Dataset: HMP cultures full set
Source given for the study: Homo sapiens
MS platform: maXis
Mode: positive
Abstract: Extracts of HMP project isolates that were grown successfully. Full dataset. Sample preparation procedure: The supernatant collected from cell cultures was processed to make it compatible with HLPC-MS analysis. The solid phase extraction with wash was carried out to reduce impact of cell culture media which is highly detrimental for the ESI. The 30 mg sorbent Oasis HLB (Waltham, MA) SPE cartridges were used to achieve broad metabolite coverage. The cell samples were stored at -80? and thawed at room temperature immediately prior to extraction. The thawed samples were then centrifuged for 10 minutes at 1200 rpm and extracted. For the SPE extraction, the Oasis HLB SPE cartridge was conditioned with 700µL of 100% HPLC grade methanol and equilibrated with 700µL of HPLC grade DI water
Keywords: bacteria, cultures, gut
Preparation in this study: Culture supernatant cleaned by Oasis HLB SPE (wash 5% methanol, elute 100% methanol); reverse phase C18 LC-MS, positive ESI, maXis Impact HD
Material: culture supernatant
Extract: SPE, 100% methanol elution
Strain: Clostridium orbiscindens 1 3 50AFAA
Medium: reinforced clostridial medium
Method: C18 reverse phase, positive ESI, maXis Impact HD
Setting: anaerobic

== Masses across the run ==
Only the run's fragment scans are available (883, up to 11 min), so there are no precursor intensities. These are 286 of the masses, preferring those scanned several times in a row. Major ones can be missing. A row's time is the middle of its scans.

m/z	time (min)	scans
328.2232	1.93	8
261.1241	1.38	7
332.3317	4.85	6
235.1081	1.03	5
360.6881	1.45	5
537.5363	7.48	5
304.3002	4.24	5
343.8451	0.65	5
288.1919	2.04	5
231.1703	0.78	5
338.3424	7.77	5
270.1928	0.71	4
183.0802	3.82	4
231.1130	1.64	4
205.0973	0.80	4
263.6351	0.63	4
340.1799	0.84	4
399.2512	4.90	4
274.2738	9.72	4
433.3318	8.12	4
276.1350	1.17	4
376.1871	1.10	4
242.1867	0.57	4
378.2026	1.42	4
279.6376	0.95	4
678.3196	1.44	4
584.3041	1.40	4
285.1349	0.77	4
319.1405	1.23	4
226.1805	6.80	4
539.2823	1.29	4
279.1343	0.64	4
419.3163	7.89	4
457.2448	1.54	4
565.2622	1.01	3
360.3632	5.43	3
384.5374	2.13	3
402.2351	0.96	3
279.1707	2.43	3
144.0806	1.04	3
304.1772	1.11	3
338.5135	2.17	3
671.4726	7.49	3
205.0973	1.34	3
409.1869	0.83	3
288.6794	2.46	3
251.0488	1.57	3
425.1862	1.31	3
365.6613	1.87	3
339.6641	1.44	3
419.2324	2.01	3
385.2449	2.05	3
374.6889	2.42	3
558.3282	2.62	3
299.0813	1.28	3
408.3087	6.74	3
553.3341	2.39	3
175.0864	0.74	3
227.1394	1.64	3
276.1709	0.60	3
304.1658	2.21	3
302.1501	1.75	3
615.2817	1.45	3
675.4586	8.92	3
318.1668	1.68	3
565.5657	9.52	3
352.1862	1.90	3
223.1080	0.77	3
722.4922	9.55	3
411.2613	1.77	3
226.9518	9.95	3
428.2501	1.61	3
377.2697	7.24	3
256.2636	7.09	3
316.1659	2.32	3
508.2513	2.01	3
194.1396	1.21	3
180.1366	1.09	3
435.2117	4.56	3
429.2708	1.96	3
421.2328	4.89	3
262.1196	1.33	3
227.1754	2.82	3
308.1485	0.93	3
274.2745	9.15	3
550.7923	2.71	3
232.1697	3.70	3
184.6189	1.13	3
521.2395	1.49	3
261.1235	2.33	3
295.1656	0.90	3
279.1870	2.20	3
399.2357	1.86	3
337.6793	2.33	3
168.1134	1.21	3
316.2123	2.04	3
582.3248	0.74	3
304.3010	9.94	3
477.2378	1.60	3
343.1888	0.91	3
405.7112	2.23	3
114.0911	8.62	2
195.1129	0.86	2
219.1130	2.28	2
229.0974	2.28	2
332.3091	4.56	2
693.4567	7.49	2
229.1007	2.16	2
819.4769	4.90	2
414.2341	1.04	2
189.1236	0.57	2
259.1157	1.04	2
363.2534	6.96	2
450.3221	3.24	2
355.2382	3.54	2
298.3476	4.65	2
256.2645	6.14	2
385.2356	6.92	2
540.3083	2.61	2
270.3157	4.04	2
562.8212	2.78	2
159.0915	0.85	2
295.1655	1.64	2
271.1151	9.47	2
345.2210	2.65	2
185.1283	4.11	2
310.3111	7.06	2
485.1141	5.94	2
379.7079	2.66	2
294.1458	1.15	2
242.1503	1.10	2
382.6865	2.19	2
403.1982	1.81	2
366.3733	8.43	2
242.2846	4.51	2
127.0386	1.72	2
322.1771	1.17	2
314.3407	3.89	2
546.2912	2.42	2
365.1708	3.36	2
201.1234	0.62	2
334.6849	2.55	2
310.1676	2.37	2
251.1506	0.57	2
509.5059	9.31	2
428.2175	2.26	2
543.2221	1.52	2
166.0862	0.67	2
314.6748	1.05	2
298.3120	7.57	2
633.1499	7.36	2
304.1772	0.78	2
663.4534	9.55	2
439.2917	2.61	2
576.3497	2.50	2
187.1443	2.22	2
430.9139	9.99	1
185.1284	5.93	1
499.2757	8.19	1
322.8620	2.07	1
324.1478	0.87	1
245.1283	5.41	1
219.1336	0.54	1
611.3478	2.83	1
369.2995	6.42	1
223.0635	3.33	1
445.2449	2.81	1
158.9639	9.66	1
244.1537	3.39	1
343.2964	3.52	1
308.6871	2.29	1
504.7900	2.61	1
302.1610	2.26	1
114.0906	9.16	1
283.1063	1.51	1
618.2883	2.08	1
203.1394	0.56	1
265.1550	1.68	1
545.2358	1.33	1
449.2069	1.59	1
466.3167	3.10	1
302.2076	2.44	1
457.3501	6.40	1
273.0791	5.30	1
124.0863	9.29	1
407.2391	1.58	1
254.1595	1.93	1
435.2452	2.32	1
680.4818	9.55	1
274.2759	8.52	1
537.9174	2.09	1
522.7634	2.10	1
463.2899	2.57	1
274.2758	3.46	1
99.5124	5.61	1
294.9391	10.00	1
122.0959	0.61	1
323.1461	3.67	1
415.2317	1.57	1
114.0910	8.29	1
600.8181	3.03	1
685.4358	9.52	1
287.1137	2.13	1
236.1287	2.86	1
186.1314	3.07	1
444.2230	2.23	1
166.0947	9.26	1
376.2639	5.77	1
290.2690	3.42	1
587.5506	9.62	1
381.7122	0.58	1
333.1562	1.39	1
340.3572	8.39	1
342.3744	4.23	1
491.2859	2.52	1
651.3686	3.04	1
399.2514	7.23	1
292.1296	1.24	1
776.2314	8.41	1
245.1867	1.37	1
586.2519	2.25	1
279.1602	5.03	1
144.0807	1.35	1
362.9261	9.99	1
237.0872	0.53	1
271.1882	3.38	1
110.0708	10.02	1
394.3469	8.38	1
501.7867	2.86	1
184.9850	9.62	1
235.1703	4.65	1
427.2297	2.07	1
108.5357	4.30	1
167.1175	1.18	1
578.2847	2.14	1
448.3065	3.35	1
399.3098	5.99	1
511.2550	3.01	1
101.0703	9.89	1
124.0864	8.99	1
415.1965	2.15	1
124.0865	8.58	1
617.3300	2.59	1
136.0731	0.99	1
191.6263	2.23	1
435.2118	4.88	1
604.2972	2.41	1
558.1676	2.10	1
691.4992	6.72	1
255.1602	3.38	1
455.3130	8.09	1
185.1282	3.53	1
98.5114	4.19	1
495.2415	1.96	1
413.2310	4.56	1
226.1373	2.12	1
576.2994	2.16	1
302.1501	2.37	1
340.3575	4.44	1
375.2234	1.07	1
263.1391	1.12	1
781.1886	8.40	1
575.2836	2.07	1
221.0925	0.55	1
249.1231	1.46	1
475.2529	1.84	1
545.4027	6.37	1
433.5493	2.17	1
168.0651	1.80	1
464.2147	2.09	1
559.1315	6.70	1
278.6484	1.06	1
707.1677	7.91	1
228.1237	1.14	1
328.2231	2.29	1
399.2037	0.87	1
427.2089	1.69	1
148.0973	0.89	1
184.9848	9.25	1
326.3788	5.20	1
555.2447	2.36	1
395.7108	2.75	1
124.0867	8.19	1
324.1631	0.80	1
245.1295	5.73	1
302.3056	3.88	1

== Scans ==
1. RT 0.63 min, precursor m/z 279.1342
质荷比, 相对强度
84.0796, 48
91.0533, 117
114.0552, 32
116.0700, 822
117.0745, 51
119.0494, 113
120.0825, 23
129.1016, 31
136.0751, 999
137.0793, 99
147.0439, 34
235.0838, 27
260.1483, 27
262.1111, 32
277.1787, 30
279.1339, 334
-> Neutral formula C14H18N2O4 ([M+H]+); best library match tyrosyl-proline, SMILES NC(Cc1ccc(O)cc1)C(=O)N1CCCC1C(=O)O. Class: Organic acids and derivatives > Carboxylic acids and derivatives.
Peaks:
  279.1339 precursor
  147.0439 C9H7O2+
  136.0751 C8H10NO+ tyrosine immonium
  119.0494 C8H7O+
  116.0700 C5H10NO2+ from *N1CCCC1C(=O)O
  114.0552 C5H8NO2+ from *N1CCCC1C(=O)O
  91.0533 C7H7+ benzyl/tropylium
  84.0796 C5H10N+

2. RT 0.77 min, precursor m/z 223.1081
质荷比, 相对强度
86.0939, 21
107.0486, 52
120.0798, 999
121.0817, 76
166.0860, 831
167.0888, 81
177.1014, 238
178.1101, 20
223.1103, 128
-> [M+H]+, C11H14N2O3, NCC(=O)NC(Cc1ccccc1)C(=O)O, Glycyl-L-phenylalanine [level 2]. Class: Organic acids and derivatives / Carboxylic acids and derivatives.
Peaks:
  177.1014 C10H13N2O+ loss of CH2O2
  166.0860 C9H12NO2+ from *NC(Cc1ccccc1)C(=O)O
  120.0798 C8H10N+ phenylalanine immonium

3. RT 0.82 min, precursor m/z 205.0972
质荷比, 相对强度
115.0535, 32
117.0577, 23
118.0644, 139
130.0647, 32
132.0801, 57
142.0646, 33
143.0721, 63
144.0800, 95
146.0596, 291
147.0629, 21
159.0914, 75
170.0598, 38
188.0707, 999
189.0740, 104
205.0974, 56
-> Putatively Tryptophan (C11H12N2O2, [M+H]+): NC(Cc1c[nH]c2ccccc12)C(=O)O Ambiguous: O=C(O)CNCc1c[nH]c2ccccc12 fits too. Belongs to Organoheterocyclic compounds > Indoles and derivatives.
Peaks:
  205.0974 precursor
  188.0707 C11H10NO2+ loss of NH3
  170.0598 C11H8NO+ loss of H2O + NH3
  159.0914 C10H11N2+ loss of CH2O2
  146.0596 C9H8NO+ loss of C2H5NO
  144.0800 C10H10N+ loss of CH3NO2
  142.0646 C10H8N+ loss of CH5NO2
  132.0801 C9H10N+ loss of C2H3NO2
  130.0647 C9H8N+ loss of C2H5NO2
  118.0644 C8H8N+ loss of C3H5NO2
  115.0535 C9H7+ loss of C2H6N2O2

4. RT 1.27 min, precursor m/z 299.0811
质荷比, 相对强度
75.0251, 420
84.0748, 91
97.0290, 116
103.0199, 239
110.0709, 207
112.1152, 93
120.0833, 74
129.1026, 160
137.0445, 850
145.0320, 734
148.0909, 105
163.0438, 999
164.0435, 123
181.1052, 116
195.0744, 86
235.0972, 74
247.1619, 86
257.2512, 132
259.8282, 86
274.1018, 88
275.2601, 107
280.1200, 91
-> Likely 5'-Methylthioinosine, CSCC1OC(n2cnc3c(=O)[nH]cnc32)C(O)C1O or a close isomer (C11H14N4O4S, [M+H]+). Class: 5'-deoxyribonucleosides.
Peaks:
  163.0438 C9H9NS+•
  145.0320 C6H9O2S+
  137.0445 C5H5N4O+
  110.0709 C5H8N3+
  103.0199 C4H7OS+
  97.0290 C5H5O2+
  75.0251 C3H7S+
Structure candidates for C11H14N4O4S [M+H]+, most likely first:
  5'-Methylthioinosine, CSCC1OC(n2cnc3c(=O)[nH]cnc32)C(O)C1O, p=43%
  CSC1OC(Cn2cnc3c(=O)[nH]cnc32)C(O)C1O, p=4%
  CSC1C(O)C(CO)OC1n1cnc2c(=O)[nH]cnc21, p=4%
  something else, p=49%

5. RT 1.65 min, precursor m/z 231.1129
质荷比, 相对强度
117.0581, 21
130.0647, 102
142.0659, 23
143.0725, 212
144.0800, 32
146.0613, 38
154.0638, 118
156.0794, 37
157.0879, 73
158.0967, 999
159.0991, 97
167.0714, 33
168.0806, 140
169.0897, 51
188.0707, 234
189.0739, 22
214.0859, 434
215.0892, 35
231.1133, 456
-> Tetrahydroharman-3-carboxylic acid, C13H14N2O2, [M+H]+, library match (level 2). SMILES CC1NC(C(=O)O)Cc2c1[nH]c1ccccc21 No standard was run, so an isomer is possible. Compound class: Harmala alkaloids.
Peaks:
  231.1133 precursor
  214.0859 C13H12NO2+ loss of NH3
  188.0707 C11H10NO2+ loss of C2H5N
  168.0806 C12H10N+ loss of CH5NO2
  158.0967 C11H12N+ loss of C2H3NO2
  156.0794 C11H10N+ loss of C2H5NO2
  154.0638 C11H8N+ loss of C2H7NO2
  144.0800 C10H10N+ loss of C3H5NO2
  143.0725 C10H9N+•
  130.0647 C9H8N+ indolylmethyl (quinolinium)

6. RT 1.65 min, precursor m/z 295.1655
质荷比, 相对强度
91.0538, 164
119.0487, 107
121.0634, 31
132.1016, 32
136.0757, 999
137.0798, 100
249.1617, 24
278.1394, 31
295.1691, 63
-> [M+H]+ of C15H22N2O4: H-Tyr-Leu-OH, CC(C)CC(NC(=O)C(N)Cc1ccc(O)cc1)C(=O)O, or an isomer much like it. Class: Carboxylic acids and derivatives.
Peaks:
  136.0757 C8H10NO+
  119.0487 C8H7O+
  91.0538 C7H7+
Structure candidates for C15H22N2O4 [M+H]+, most likely first:
  H-Tyr-Leu-OH, CC(C)CC(NC(=O)C(N)Cc1ccc(O)cc1)C(=O)O, p=41%
  H-Tyr-Ile-OH, CCC(C)C(NC(=O)C(N)Cc1ccc(O)cc1)C(=O)O, p=9%
  something else, p=50%

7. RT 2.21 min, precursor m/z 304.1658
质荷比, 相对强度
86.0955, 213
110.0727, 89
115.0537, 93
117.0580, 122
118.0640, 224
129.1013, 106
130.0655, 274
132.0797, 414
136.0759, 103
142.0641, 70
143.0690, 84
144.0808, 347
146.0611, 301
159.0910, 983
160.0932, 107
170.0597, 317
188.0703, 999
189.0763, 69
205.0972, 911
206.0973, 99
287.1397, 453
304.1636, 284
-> Tentatively tryptophylvaline, CC(C)C(NC(=O)C(N)Cc1c[nH]c2ccccc12)C(=O)O or a related isomer (C16H21N3O3, [M+H]+). Class: Carboxylic acids and derivatives.
Peaks:
  304.1636 precursor
  205.0972 C11H13N2O2+ loss of C5H9NO
  188.0703 C11H10NO2+
  170.0597 C11H8NO+
  159.0910 C10H11N2+
  144.0808 C10H10N+
  143.0690 C7H11O3+
  142.0641 C10H8N+
  136.0759 C8H10NO+
  132.0797 C9H10N+
  130.0655 C9H8N+
  129.1013 C6H13N2O+
  118.0640 C8H8N+
  115.0537 C9H7+
  86.0955 C5H12N+

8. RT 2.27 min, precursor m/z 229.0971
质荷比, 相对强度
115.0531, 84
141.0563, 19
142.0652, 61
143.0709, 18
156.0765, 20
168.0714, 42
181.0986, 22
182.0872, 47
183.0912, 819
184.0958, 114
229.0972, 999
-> Likely CC1=NC(C(=O)O)Cc2c1[nH]c1ccccc21 (C13H12N2O2, [M+H]+).
Peaks:
  229.0972 precursor
  183.0912 C12H11N2+ loss of CH2O2
  142.0652 C10H8N+ loss of C3H5NO2
  115.0531 C9H7+
Structure candidates for C13H12N2O2 [M+H]+, most likely first:
  CC1=NC(C(=O)O)Cc2c1[nH]c1ccccc21, p=72%
  something else, p=28%

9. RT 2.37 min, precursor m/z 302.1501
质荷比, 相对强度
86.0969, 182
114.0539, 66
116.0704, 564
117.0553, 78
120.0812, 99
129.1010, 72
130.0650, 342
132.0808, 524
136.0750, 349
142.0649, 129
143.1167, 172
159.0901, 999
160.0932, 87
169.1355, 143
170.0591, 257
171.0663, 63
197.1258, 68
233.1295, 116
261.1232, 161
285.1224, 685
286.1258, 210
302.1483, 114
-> Likely trp-pro, NC(Cc1c[nH]c2ccccc12)C(=O)N1CCCC1C(=O)O or a close isomer (C16H19N3O3, [M+H]+). Class: Carboxylic acids and derivatives.
Peaks:
  302.1483 precursor
  285.1224 C16H17N2O3+ loss of NH3
  261.1232 C14H17N2O3+ loss of C2H3N
  170.0591 C11H8NO+
  159.0901 C10H11N2+
  143.1167 C7H15N2O+
  142.0649 C10H8N+
  136.0750 C8H10NO+
  132.0808 C9H10N+
  130.0650 C9H8N+
  129.1010 C6H13N2O+
  120.0812 C8H10N+
  116.0704 C5H10NO2+
  114.0539 C5H8NO2+
  86.0969 C5H12N+

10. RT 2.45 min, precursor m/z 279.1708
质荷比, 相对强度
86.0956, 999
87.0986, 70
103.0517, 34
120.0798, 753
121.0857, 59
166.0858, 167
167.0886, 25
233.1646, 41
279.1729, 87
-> Level 3: C15H22N2O3 | [M+H]+ | H-Leu-Phe-OH or isomer | CC(C)CC(N)C(=O)NC(Cc1ccccc1)C(=O)O. Compound class: Organic acids and derivatives / Carboxylic acids and derivatives.
Peaks:
  166.0858 C9H12NO2+
  120.0798 C8H10N+
  86.0956 C5H12N+

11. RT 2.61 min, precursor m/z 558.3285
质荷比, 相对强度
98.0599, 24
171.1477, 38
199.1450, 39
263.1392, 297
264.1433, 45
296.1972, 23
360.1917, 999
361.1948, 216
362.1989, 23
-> Likely CC(C)C(N)C(=O)NC(C(=O)N1CCCC1C(=O)N1CCCC1C(=O)NC(Cc1ccccc1)C(=O)O)C(C)C or a close isomer (C29H43N5O6, [M+H]+). Class: Polypeptides.

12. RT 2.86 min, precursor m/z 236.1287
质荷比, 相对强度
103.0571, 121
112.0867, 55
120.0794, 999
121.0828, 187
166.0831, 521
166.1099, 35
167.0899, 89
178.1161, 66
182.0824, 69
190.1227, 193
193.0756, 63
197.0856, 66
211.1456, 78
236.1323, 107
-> [M+H]+ of C13H17NO3: Phe-C4:0, CCCC(=O)NC(Cc1ccccc1)C(=O)O, or an isomer much like it. Class: Carboxylic acids and derivatives. This scan alone may not settle the call.
Peaks:
  190.1227 C12H16NO+ loss of CH2O2
  120.0794 C8H10N+
Structure candidates for C13H17NO3 [M+H]+, most likely first:
  Phe-C4:0, CCCC(=O)NC(Cc1ccccc1)C(=O)O, p=20%
  2-(2-methylpropanoylamino)-3-phenylpropanoic acid, CC(C)C(=O)NC(Cc1ccccc1)C(=O)O, p=7%
  something else, p=73%

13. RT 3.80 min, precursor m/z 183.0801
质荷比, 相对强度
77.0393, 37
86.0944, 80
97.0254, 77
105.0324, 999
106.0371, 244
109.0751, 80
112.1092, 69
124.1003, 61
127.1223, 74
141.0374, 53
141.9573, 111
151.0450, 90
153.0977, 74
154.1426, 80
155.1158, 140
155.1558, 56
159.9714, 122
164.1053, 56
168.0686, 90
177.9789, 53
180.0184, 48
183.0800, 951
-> Tentatively Benzophenone, O=C(c1ccccc1)c1ccccc1 or a related isomer (C13H10O, [M+H]+).
Peaks:
  183.0800 precursor
  105.0324 C7H5O+ loss of C6H6
Structure candidates for C13H10O [M+H]+, most likely first:
  Benzophenone, O=C(c1ccccc1)c1ccccc1, p=47%
  something else, p=53%

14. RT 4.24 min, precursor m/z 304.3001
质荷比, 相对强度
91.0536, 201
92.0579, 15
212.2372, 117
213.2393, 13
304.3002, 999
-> [M]+ of C21H38N: Benzododecinium, CCCCCCCCCCCC[N+](C)(C)Cc1ccccc1, or an isomer much like it. Class: Benzene and substituted derivatives.
Peaks:
  304.3002 precursor
  212.2372 C14H30N+ loss of C7H8
  91.0536 C7H7+
Structure candidates for C21H38N [M]+, most likely first:
  Benzododecinium, CCCCCCCCCCCC[N+](C)(C)Cc1ccccc1, p=48%
  something else, p=52%

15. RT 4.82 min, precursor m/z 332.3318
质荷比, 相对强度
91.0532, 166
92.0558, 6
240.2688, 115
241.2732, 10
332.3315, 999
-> [M]+ of C23H42N: Benzyl-dimethyl-tetradecylammonium, CCCCCCCCCCCCCC[N+](C)(C)Cc1ccccc1, or an isomer much like it. Class: Benzene and substituted derivatives.
Peaks:
  332.3315 precursor
  91.0532 C7H7+

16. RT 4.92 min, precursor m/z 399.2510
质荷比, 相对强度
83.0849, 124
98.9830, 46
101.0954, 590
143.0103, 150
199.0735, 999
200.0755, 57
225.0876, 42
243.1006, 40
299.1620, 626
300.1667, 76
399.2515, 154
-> Likely Tri(butoxyethyl)phosphate, CCCCOCCOP(=O)(OCCOCCCC)OCCOCCCC (C18H39O7P, [M+H]+).

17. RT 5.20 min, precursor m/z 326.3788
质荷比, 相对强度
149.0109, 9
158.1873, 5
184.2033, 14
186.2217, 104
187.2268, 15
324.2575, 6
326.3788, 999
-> Tentatively Didecyl-dimethylammonium, CCCCCCCCCC[N+](C)(C)CCCCCCCCCC or a related isomer (C22H48N, [M]+). Class: Organonitrogen compounds. This scan alone may not settle the call.
Peaks:
  326.3788 precursor
  186.2217 C12H28N+
Structure candidates for C22H48N [M]+, most likely first:
  Didecyl-dimethylammonium, CCCCCCCCCC[N+](C)(C)CCCCCCCCCC, p=35%
  something else, p=65%

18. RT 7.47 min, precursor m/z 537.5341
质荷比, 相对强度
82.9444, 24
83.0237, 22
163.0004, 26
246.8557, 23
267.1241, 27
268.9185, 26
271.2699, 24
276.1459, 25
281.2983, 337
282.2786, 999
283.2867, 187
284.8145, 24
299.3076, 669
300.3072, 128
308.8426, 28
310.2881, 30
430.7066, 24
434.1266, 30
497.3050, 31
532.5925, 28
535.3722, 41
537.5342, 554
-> Tentatively N-[2-(hexadecanoylamino)ethyl]hexadecanamide, CCCCCCCCCCCCCCCC(=O)NCCNC(=O)CCCCCCCCCCCCCCC or a related isomer (C34H68N2O2, [M+H]+). Class: Fatty Acyls. This scan alone may not settle the call.
Peaks:
  537.5342 precursor
  282.2786 C18H36NO+

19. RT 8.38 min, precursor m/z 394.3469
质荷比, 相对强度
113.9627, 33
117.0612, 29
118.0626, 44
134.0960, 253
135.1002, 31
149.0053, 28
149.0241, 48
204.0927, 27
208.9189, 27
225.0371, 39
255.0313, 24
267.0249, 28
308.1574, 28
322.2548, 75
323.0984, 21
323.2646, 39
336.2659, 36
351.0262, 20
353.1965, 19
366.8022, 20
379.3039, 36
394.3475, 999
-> Likely DODPA, CC(C)(C)CC(C)(C)c1ccc(Nc2ccc(C(C)(C)CC(C)(C)C)cc2)cc1 (C28H43N, [M+H]+).

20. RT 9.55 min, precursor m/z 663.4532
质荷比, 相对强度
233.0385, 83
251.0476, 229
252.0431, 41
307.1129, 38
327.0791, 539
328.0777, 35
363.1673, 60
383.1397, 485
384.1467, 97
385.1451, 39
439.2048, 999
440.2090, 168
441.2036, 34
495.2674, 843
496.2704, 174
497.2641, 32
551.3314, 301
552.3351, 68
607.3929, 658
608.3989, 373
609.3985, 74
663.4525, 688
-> Likely Tris(2,4-di-tert-butylphenyl)phosphate, CC(C)(C)c1ccc(OP(=O)(Oc2ccc(C(C)(C)C)cc2C(C)(C)C)Oc2ccc(C(C)(C)C)cc2C(C)(C)C)c(C(C)(C)C)c1 (C42H63O4P, [M+H]+).

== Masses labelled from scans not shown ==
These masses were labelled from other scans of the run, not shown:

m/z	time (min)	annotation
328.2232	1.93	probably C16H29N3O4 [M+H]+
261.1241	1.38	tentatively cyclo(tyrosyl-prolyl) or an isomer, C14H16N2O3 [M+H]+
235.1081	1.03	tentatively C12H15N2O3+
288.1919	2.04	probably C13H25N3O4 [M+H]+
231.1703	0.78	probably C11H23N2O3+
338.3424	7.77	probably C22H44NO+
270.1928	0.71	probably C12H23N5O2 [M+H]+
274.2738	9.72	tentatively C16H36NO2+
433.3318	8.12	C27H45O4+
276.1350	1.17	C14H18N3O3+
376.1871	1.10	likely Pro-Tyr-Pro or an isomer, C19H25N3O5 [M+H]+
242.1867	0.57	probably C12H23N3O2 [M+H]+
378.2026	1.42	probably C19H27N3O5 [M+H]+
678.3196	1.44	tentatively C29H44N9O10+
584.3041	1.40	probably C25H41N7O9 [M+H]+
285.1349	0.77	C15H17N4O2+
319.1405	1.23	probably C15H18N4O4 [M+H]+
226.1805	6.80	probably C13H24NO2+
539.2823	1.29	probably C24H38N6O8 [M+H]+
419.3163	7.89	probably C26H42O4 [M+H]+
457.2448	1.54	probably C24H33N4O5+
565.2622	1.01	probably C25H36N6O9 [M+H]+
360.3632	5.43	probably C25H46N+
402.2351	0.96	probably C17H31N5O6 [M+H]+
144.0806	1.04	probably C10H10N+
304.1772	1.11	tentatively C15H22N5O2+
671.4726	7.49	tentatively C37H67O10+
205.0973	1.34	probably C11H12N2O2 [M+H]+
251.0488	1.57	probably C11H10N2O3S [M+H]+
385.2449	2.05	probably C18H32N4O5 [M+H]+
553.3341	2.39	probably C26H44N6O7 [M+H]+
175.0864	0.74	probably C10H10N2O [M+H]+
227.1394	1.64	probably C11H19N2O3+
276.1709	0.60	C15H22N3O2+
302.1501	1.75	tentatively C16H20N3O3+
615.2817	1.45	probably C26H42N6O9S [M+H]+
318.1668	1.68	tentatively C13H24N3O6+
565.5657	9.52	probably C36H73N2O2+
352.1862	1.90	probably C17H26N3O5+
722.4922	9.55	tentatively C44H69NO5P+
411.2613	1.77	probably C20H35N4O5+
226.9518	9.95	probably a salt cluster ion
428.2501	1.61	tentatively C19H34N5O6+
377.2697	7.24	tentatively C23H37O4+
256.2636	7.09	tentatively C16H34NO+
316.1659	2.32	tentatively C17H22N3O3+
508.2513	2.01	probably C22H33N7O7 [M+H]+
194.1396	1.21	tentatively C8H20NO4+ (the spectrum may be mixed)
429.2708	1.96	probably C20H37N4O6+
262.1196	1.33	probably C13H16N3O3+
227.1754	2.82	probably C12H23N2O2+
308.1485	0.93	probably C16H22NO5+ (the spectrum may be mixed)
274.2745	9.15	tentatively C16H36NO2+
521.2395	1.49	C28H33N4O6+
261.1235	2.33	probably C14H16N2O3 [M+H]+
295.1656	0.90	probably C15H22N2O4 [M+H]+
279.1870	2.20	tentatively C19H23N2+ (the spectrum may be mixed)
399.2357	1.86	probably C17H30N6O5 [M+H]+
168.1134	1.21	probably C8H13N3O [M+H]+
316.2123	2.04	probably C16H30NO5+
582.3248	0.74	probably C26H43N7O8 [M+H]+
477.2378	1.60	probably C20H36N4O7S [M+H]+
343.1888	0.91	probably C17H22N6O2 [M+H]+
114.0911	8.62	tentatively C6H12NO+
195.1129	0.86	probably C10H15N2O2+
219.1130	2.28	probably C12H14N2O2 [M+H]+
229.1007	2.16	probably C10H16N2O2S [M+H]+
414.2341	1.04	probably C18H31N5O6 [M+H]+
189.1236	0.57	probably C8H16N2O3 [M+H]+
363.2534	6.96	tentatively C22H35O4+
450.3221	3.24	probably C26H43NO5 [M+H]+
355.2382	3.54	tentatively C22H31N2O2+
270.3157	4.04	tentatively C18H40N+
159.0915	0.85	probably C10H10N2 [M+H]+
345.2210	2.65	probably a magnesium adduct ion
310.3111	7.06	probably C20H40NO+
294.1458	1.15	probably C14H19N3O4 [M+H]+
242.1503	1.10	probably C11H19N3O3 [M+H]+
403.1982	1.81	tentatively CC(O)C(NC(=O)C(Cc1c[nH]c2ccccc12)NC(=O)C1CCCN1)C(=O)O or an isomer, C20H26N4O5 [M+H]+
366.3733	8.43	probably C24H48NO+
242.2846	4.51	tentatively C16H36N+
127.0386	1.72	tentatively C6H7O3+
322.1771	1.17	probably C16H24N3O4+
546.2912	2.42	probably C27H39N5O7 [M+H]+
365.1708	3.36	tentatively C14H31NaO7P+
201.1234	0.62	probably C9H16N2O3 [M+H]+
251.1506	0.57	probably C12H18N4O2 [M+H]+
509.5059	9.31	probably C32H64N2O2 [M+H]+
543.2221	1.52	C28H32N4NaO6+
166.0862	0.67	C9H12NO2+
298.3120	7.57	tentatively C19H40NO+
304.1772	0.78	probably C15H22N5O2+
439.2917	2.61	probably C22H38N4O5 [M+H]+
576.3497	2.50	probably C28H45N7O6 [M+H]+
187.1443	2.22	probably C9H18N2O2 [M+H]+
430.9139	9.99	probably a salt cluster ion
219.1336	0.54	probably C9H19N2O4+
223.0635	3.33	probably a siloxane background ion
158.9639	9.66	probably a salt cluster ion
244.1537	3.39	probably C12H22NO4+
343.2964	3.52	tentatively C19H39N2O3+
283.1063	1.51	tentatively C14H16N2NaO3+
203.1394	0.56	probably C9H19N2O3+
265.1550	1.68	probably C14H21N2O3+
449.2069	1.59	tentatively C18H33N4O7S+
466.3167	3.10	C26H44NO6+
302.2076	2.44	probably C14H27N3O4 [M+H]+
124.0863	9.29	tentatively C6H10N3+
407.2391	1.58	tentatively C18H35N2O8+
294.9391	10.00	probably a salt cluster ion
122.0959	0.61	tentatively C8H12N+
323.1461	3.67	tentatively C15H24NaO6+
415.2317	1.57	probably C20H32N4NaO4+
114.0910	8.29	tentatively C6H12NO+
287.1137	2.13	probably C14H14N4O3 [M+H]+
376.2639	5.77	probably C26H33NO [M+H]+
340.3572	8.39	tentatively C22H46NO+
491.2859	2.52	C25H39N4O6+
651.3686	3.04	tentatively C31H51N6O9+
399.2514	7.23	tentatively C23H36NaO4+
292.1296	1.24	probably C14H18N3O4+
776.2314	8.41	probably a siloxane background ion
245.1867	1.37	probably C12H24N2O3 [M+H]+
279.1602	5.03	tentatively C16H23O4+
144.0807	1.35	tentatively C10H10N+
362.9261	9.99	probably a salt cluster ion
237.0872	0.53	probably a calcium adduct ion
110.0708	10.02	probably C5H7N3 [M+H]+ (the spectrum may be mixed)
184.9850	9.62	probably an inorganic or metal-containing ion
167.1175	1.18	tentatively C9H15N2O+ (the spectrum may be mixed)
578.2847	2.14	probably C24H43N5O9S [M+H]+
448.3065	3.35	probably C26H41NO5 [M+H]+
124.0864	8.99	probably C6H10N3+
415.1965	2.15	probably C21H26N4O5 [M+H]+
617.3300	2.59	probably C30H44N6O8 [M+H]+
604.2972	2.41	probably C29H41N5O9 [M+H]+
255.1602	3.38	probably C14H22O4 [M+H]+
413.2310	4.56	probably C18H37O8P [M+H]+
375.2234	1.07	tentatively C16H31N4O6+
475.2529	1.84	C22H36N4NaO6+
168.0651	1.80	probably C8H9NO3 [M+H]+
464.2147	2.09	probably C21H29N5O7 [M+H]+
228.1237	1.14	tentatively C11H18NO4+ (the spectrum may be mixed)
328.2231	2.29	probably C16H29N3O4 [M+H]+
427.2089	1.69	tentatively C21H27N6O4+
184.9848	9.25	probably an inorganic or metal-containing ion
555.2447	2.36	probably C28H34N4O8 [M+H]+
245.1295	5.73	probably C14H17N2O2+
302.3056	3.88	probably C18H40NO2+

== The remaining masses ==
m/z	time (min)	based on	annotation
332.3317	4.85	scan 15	Benzyl-dimethyl-tetradecylammonium or an isomer, C23H42N [M]+, usually a lab contaminant
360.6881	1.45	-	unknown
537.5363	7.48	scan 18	tentatively N-[2-(hexadecanoylamino)ethyl]hexadecanamide or an isomer, C34H68N2O2 [M+H]+, usually a lab contaminant
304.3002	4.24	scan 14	Benzododecinium or an isomer, C21H38N [M]+, usually a lab contaminant
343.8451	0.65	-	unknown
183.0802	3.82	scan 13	tentatively Benzophenone or an isomer, C13H10O [M+H]+, usually a lab contaminant
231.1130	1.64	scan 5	putatively Tetrahydroharman-3-carboxylic acid, C13H14N2O2 [M+H]+
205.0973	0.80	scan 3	putatively Tryptophan or an isomer, C11H12N2O2 [M+H]+
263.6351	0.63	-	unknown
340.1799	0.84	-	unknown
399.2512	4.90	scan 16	likely Tri(butoxyethyl)phosphate, C18H39O7P [M+H]+, usually a lab contaminant
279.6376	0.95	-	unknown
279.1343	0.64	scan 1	putatively tyrosyl-proline, C14H18N2O4 [M+H]+
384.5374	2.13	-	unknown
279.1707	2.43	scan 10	tentatively H-Leu-Phe-OH or an isomer, C15H22N2O3 [M+H]+
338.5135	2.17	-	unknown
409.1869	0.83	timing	probably [2M+H]+ of the molecule that gives 205.0973 (putatively Tryptophan or an isomer)
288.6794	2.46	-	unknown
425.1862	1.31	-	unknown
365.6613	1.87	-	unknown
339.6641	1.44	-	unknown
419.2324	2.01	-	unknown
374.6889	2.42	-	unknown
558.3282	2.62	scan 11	likely CC(C)C(N)C(=O)NC(C(=O)N1CCCC1C(=O)N1CCCC1C(=O)NC(Cc1ccccc1)C(=O)O)C(C)C or an isomer, C29H43N5O6 [M+H]+
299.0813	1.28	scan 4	likely 5'-Methylthioinosine or an isomer, C11H14N4O4S [M+H]+
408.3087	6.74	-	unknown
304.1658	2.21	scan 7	tentatively tryptophylvaline or an isomer, C16H21N3O3 [M+H]+
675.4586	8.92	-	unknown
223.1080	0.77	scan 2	putatively Glycyl-L-phenylalanine, C11H14N2O3 [M+H]+
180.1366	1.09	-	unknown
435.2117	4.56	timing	probably [M+Na]+ of the molecule that gives 413.2310 (C18H37O8P)
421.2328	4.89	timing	probably [M+Na]+ of the molecule that gives 399.2512 (likely Tri(butoxyethyl)phosphate), usually a lab contaminant
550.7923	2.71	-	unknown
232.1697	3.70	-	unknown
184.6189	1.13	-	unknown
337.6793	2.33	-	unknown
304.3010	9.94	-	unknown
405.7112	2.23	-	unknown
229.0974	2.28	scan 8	likely CC1=NC(C(=O)O)Cc2c1[nH]c1ccccc21, C13H12N2O2 [M+H]+
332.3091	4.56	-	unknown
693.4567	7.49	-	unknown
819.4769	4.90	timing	probably [2M+Na]+ of the molecule that gives 399.2512 (likely Tri(butoxyethyl)phosphate), usually a lab contaminant
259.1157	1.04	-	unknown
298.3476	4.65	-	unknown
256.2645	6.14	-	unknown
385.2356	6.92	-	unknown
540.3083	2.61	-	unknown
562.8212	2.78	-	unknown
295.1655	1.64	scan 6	H-Tyr-Leu-OH or an isomer, C15H22N2O4 [M+H]+
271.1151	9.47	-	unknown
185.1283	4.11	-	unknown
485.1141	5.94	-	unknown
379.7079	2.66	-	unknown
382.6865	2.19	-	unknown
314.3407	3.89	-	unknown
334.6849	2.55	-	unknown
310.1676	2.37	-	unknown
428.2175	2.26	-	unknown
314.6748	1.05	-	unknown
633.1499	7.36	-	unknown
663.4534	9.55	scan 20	likely Tris(2,4-di-tert-butylphenyl)phosphate, C42H63O4P [M+H]+, usually a lab contaminant
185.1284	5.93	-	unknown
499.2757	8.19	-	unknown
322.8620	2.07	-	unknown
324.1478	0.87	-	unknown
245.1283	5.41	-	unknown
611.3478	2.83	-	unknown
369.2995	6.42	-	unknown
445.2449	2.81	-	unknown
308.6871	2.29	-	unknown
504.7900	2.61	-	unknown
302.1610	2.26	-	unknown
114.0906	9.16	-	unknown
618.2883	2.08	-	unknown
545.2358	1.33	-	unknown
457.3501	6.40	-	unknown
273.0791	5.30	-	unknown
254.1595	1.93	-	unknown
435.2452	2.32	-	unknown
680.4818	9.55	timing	probably [M+NH4]+ of the molecule that gives 663.4534 (likely Tris(2,4-di-tert-butylphenyl)phosphate), usually a lab contaminant
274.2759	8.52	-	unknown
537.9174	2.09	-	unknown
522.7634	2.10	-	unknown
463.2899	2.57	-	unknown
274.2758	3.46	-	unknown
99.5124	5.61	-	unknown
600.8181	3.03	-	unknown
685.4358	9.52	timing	probably [M+Na]+ of the molecule that gives 663.4534 (likely Tris(2,4-di-tert-butylphenyl)phosphate), usually a lab contaminant
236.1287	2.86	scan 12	likely Phe-C4:0 or an isomer, C13H17NO3 [M+H]+
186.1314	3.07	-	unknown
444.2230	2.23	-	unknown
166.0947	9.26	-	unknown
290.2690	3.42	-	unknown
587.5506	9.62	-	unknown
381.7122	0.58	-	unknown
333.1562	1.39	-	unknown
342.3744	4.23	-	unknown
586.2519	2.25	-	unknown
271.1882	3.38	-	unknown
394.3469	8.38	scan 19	likely DODPA, C28H43N [M+H]+, usually a lab contaminant
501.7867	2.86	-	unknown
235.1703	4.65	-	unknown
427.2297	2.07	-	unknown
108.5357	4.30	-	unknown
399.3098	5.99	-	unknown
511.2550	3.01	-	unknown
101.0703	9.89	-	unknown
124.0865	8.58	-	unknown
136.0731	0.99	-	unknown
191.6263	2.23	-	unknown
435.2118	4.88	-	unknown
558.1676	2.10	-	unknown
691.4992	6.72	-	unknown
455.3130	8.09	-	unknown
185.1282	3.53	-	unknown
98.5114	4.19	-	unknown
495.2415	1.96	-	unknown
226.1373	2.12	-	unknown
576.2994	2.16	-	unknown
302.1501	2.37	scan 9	likely trp-pro or an isomer, C16H19N3O3 [M+H]+
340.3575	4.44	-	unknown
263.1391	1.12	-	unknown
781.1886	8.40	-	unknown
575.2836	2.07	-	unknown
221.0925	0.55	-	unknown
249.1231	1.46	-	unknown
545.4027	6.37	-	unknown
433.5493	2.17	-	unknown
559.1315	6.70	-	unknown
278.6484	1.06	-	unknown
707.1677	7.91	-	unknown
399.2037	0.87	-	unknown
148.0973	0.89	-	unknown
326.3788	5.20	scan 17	tentatively Didecyl-dimethylammonium or an isomer, C22H48N [M]+, usually a lab contaminant
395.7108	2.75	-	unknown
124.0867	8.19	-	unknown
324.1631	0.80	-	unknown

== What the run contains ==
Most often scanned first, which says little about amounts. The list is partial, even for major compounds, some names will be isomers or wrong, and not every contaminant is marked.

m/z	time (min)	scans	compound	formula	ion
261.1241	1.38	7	tentatively cyclo(tyrosyl-prolyl) or an isomer	C14H16N2O3	[M+H]+
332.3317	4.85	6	Benzyl-dimethyl-tetradecylammonium or an isomer, usually a lab contaminant	C23H42N	[M]+
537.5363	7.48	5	tentatively N-[2-(hexadecanoylamino)ethyl]hexadecanamide or an isomer, usually a lab contaminant	C34H68N2O2	[M+H]+
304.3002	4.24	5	Benzododecinium or an isomer, usually a lab contaminant	C21H38N	[M]+
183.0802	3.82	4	tentatively Benzophenone or an isomer, usually a lab contaminant	C13H10O	[M+H]+
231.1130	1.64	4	putatively Tetrahydroharman-3-carboxylic acid	C13H14N2O2	[M+H]+
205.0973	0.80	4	putatively Tryptophan or an isomer	C11H12N2O2	[M+H]+
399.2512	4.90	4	likely Tri(butoxyethyl)phosphate, usually a lab contaminant	C18H39O7P	[M+H]+
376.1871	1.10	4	likely Pro-Tyr-Pro or an isomer	C19H25N3O5	[M+H]+
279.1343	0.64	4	putatively tyrosyl-proline	C14H18N2O4	[M+H]+
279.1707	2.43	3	tentatively H-Leu-Phe-OH or an isomer	C15H22N2O3	[M+H]+
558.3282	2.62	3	likely CC(C)C(N)C(=O)NC(C(=O)N1CCCC1C(=O)N1CCCC1C(=O)NC(Cc1ccccc1)C(=O)O)C(C)C or an isomer	C29H43N5O6	[M+H]+
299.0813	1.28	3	likely 5'-Methylthioinosine or an isomer	C11H14N4O4S	[M+H]+
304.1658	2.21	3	tentatively tryptophylvaline or an isomer	C16H21N3O3	[M+H]+
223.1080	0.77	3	putatively Glycyl-L-phenylalanine	C11H14N2O3	[M+H]+
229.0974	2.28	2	likely CC1=NC(C(=O)O)Cc2c1[nH]c1ccccc21	C13H12N2O2	[M+H]+
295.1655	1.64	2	H-Tyr-Leu-OH or an isomer	C15H22N2O4	[M+H]+
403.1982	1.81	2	tentatively CC(O)C(NC(=O)C(Cc1c[nH]c2ccccc12)NC(=O)C1CCCN1)C(=O)O or an isomer	C20H26N4O5	[M+H]+
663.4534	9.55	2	likely Tris(2,4-di-tert-butylphenyl)phosphate, usually a lab contaminant	C42H63O4P	[M+H]+
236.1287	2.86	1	likely Phe-C4:0 or an isomer	C13H17NO3	[M+H]+
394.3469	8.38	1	likely DODPA, usually a lab contaminant	C28H43N	[M+H]+
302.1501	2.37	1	likely trp-pro or an isomer	C16H19N3O3	[M+H]+
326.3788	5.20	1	tentatively Didecyl-dimethylammonium or an isomer, usually a lab contaminant	C22H48N	[M]+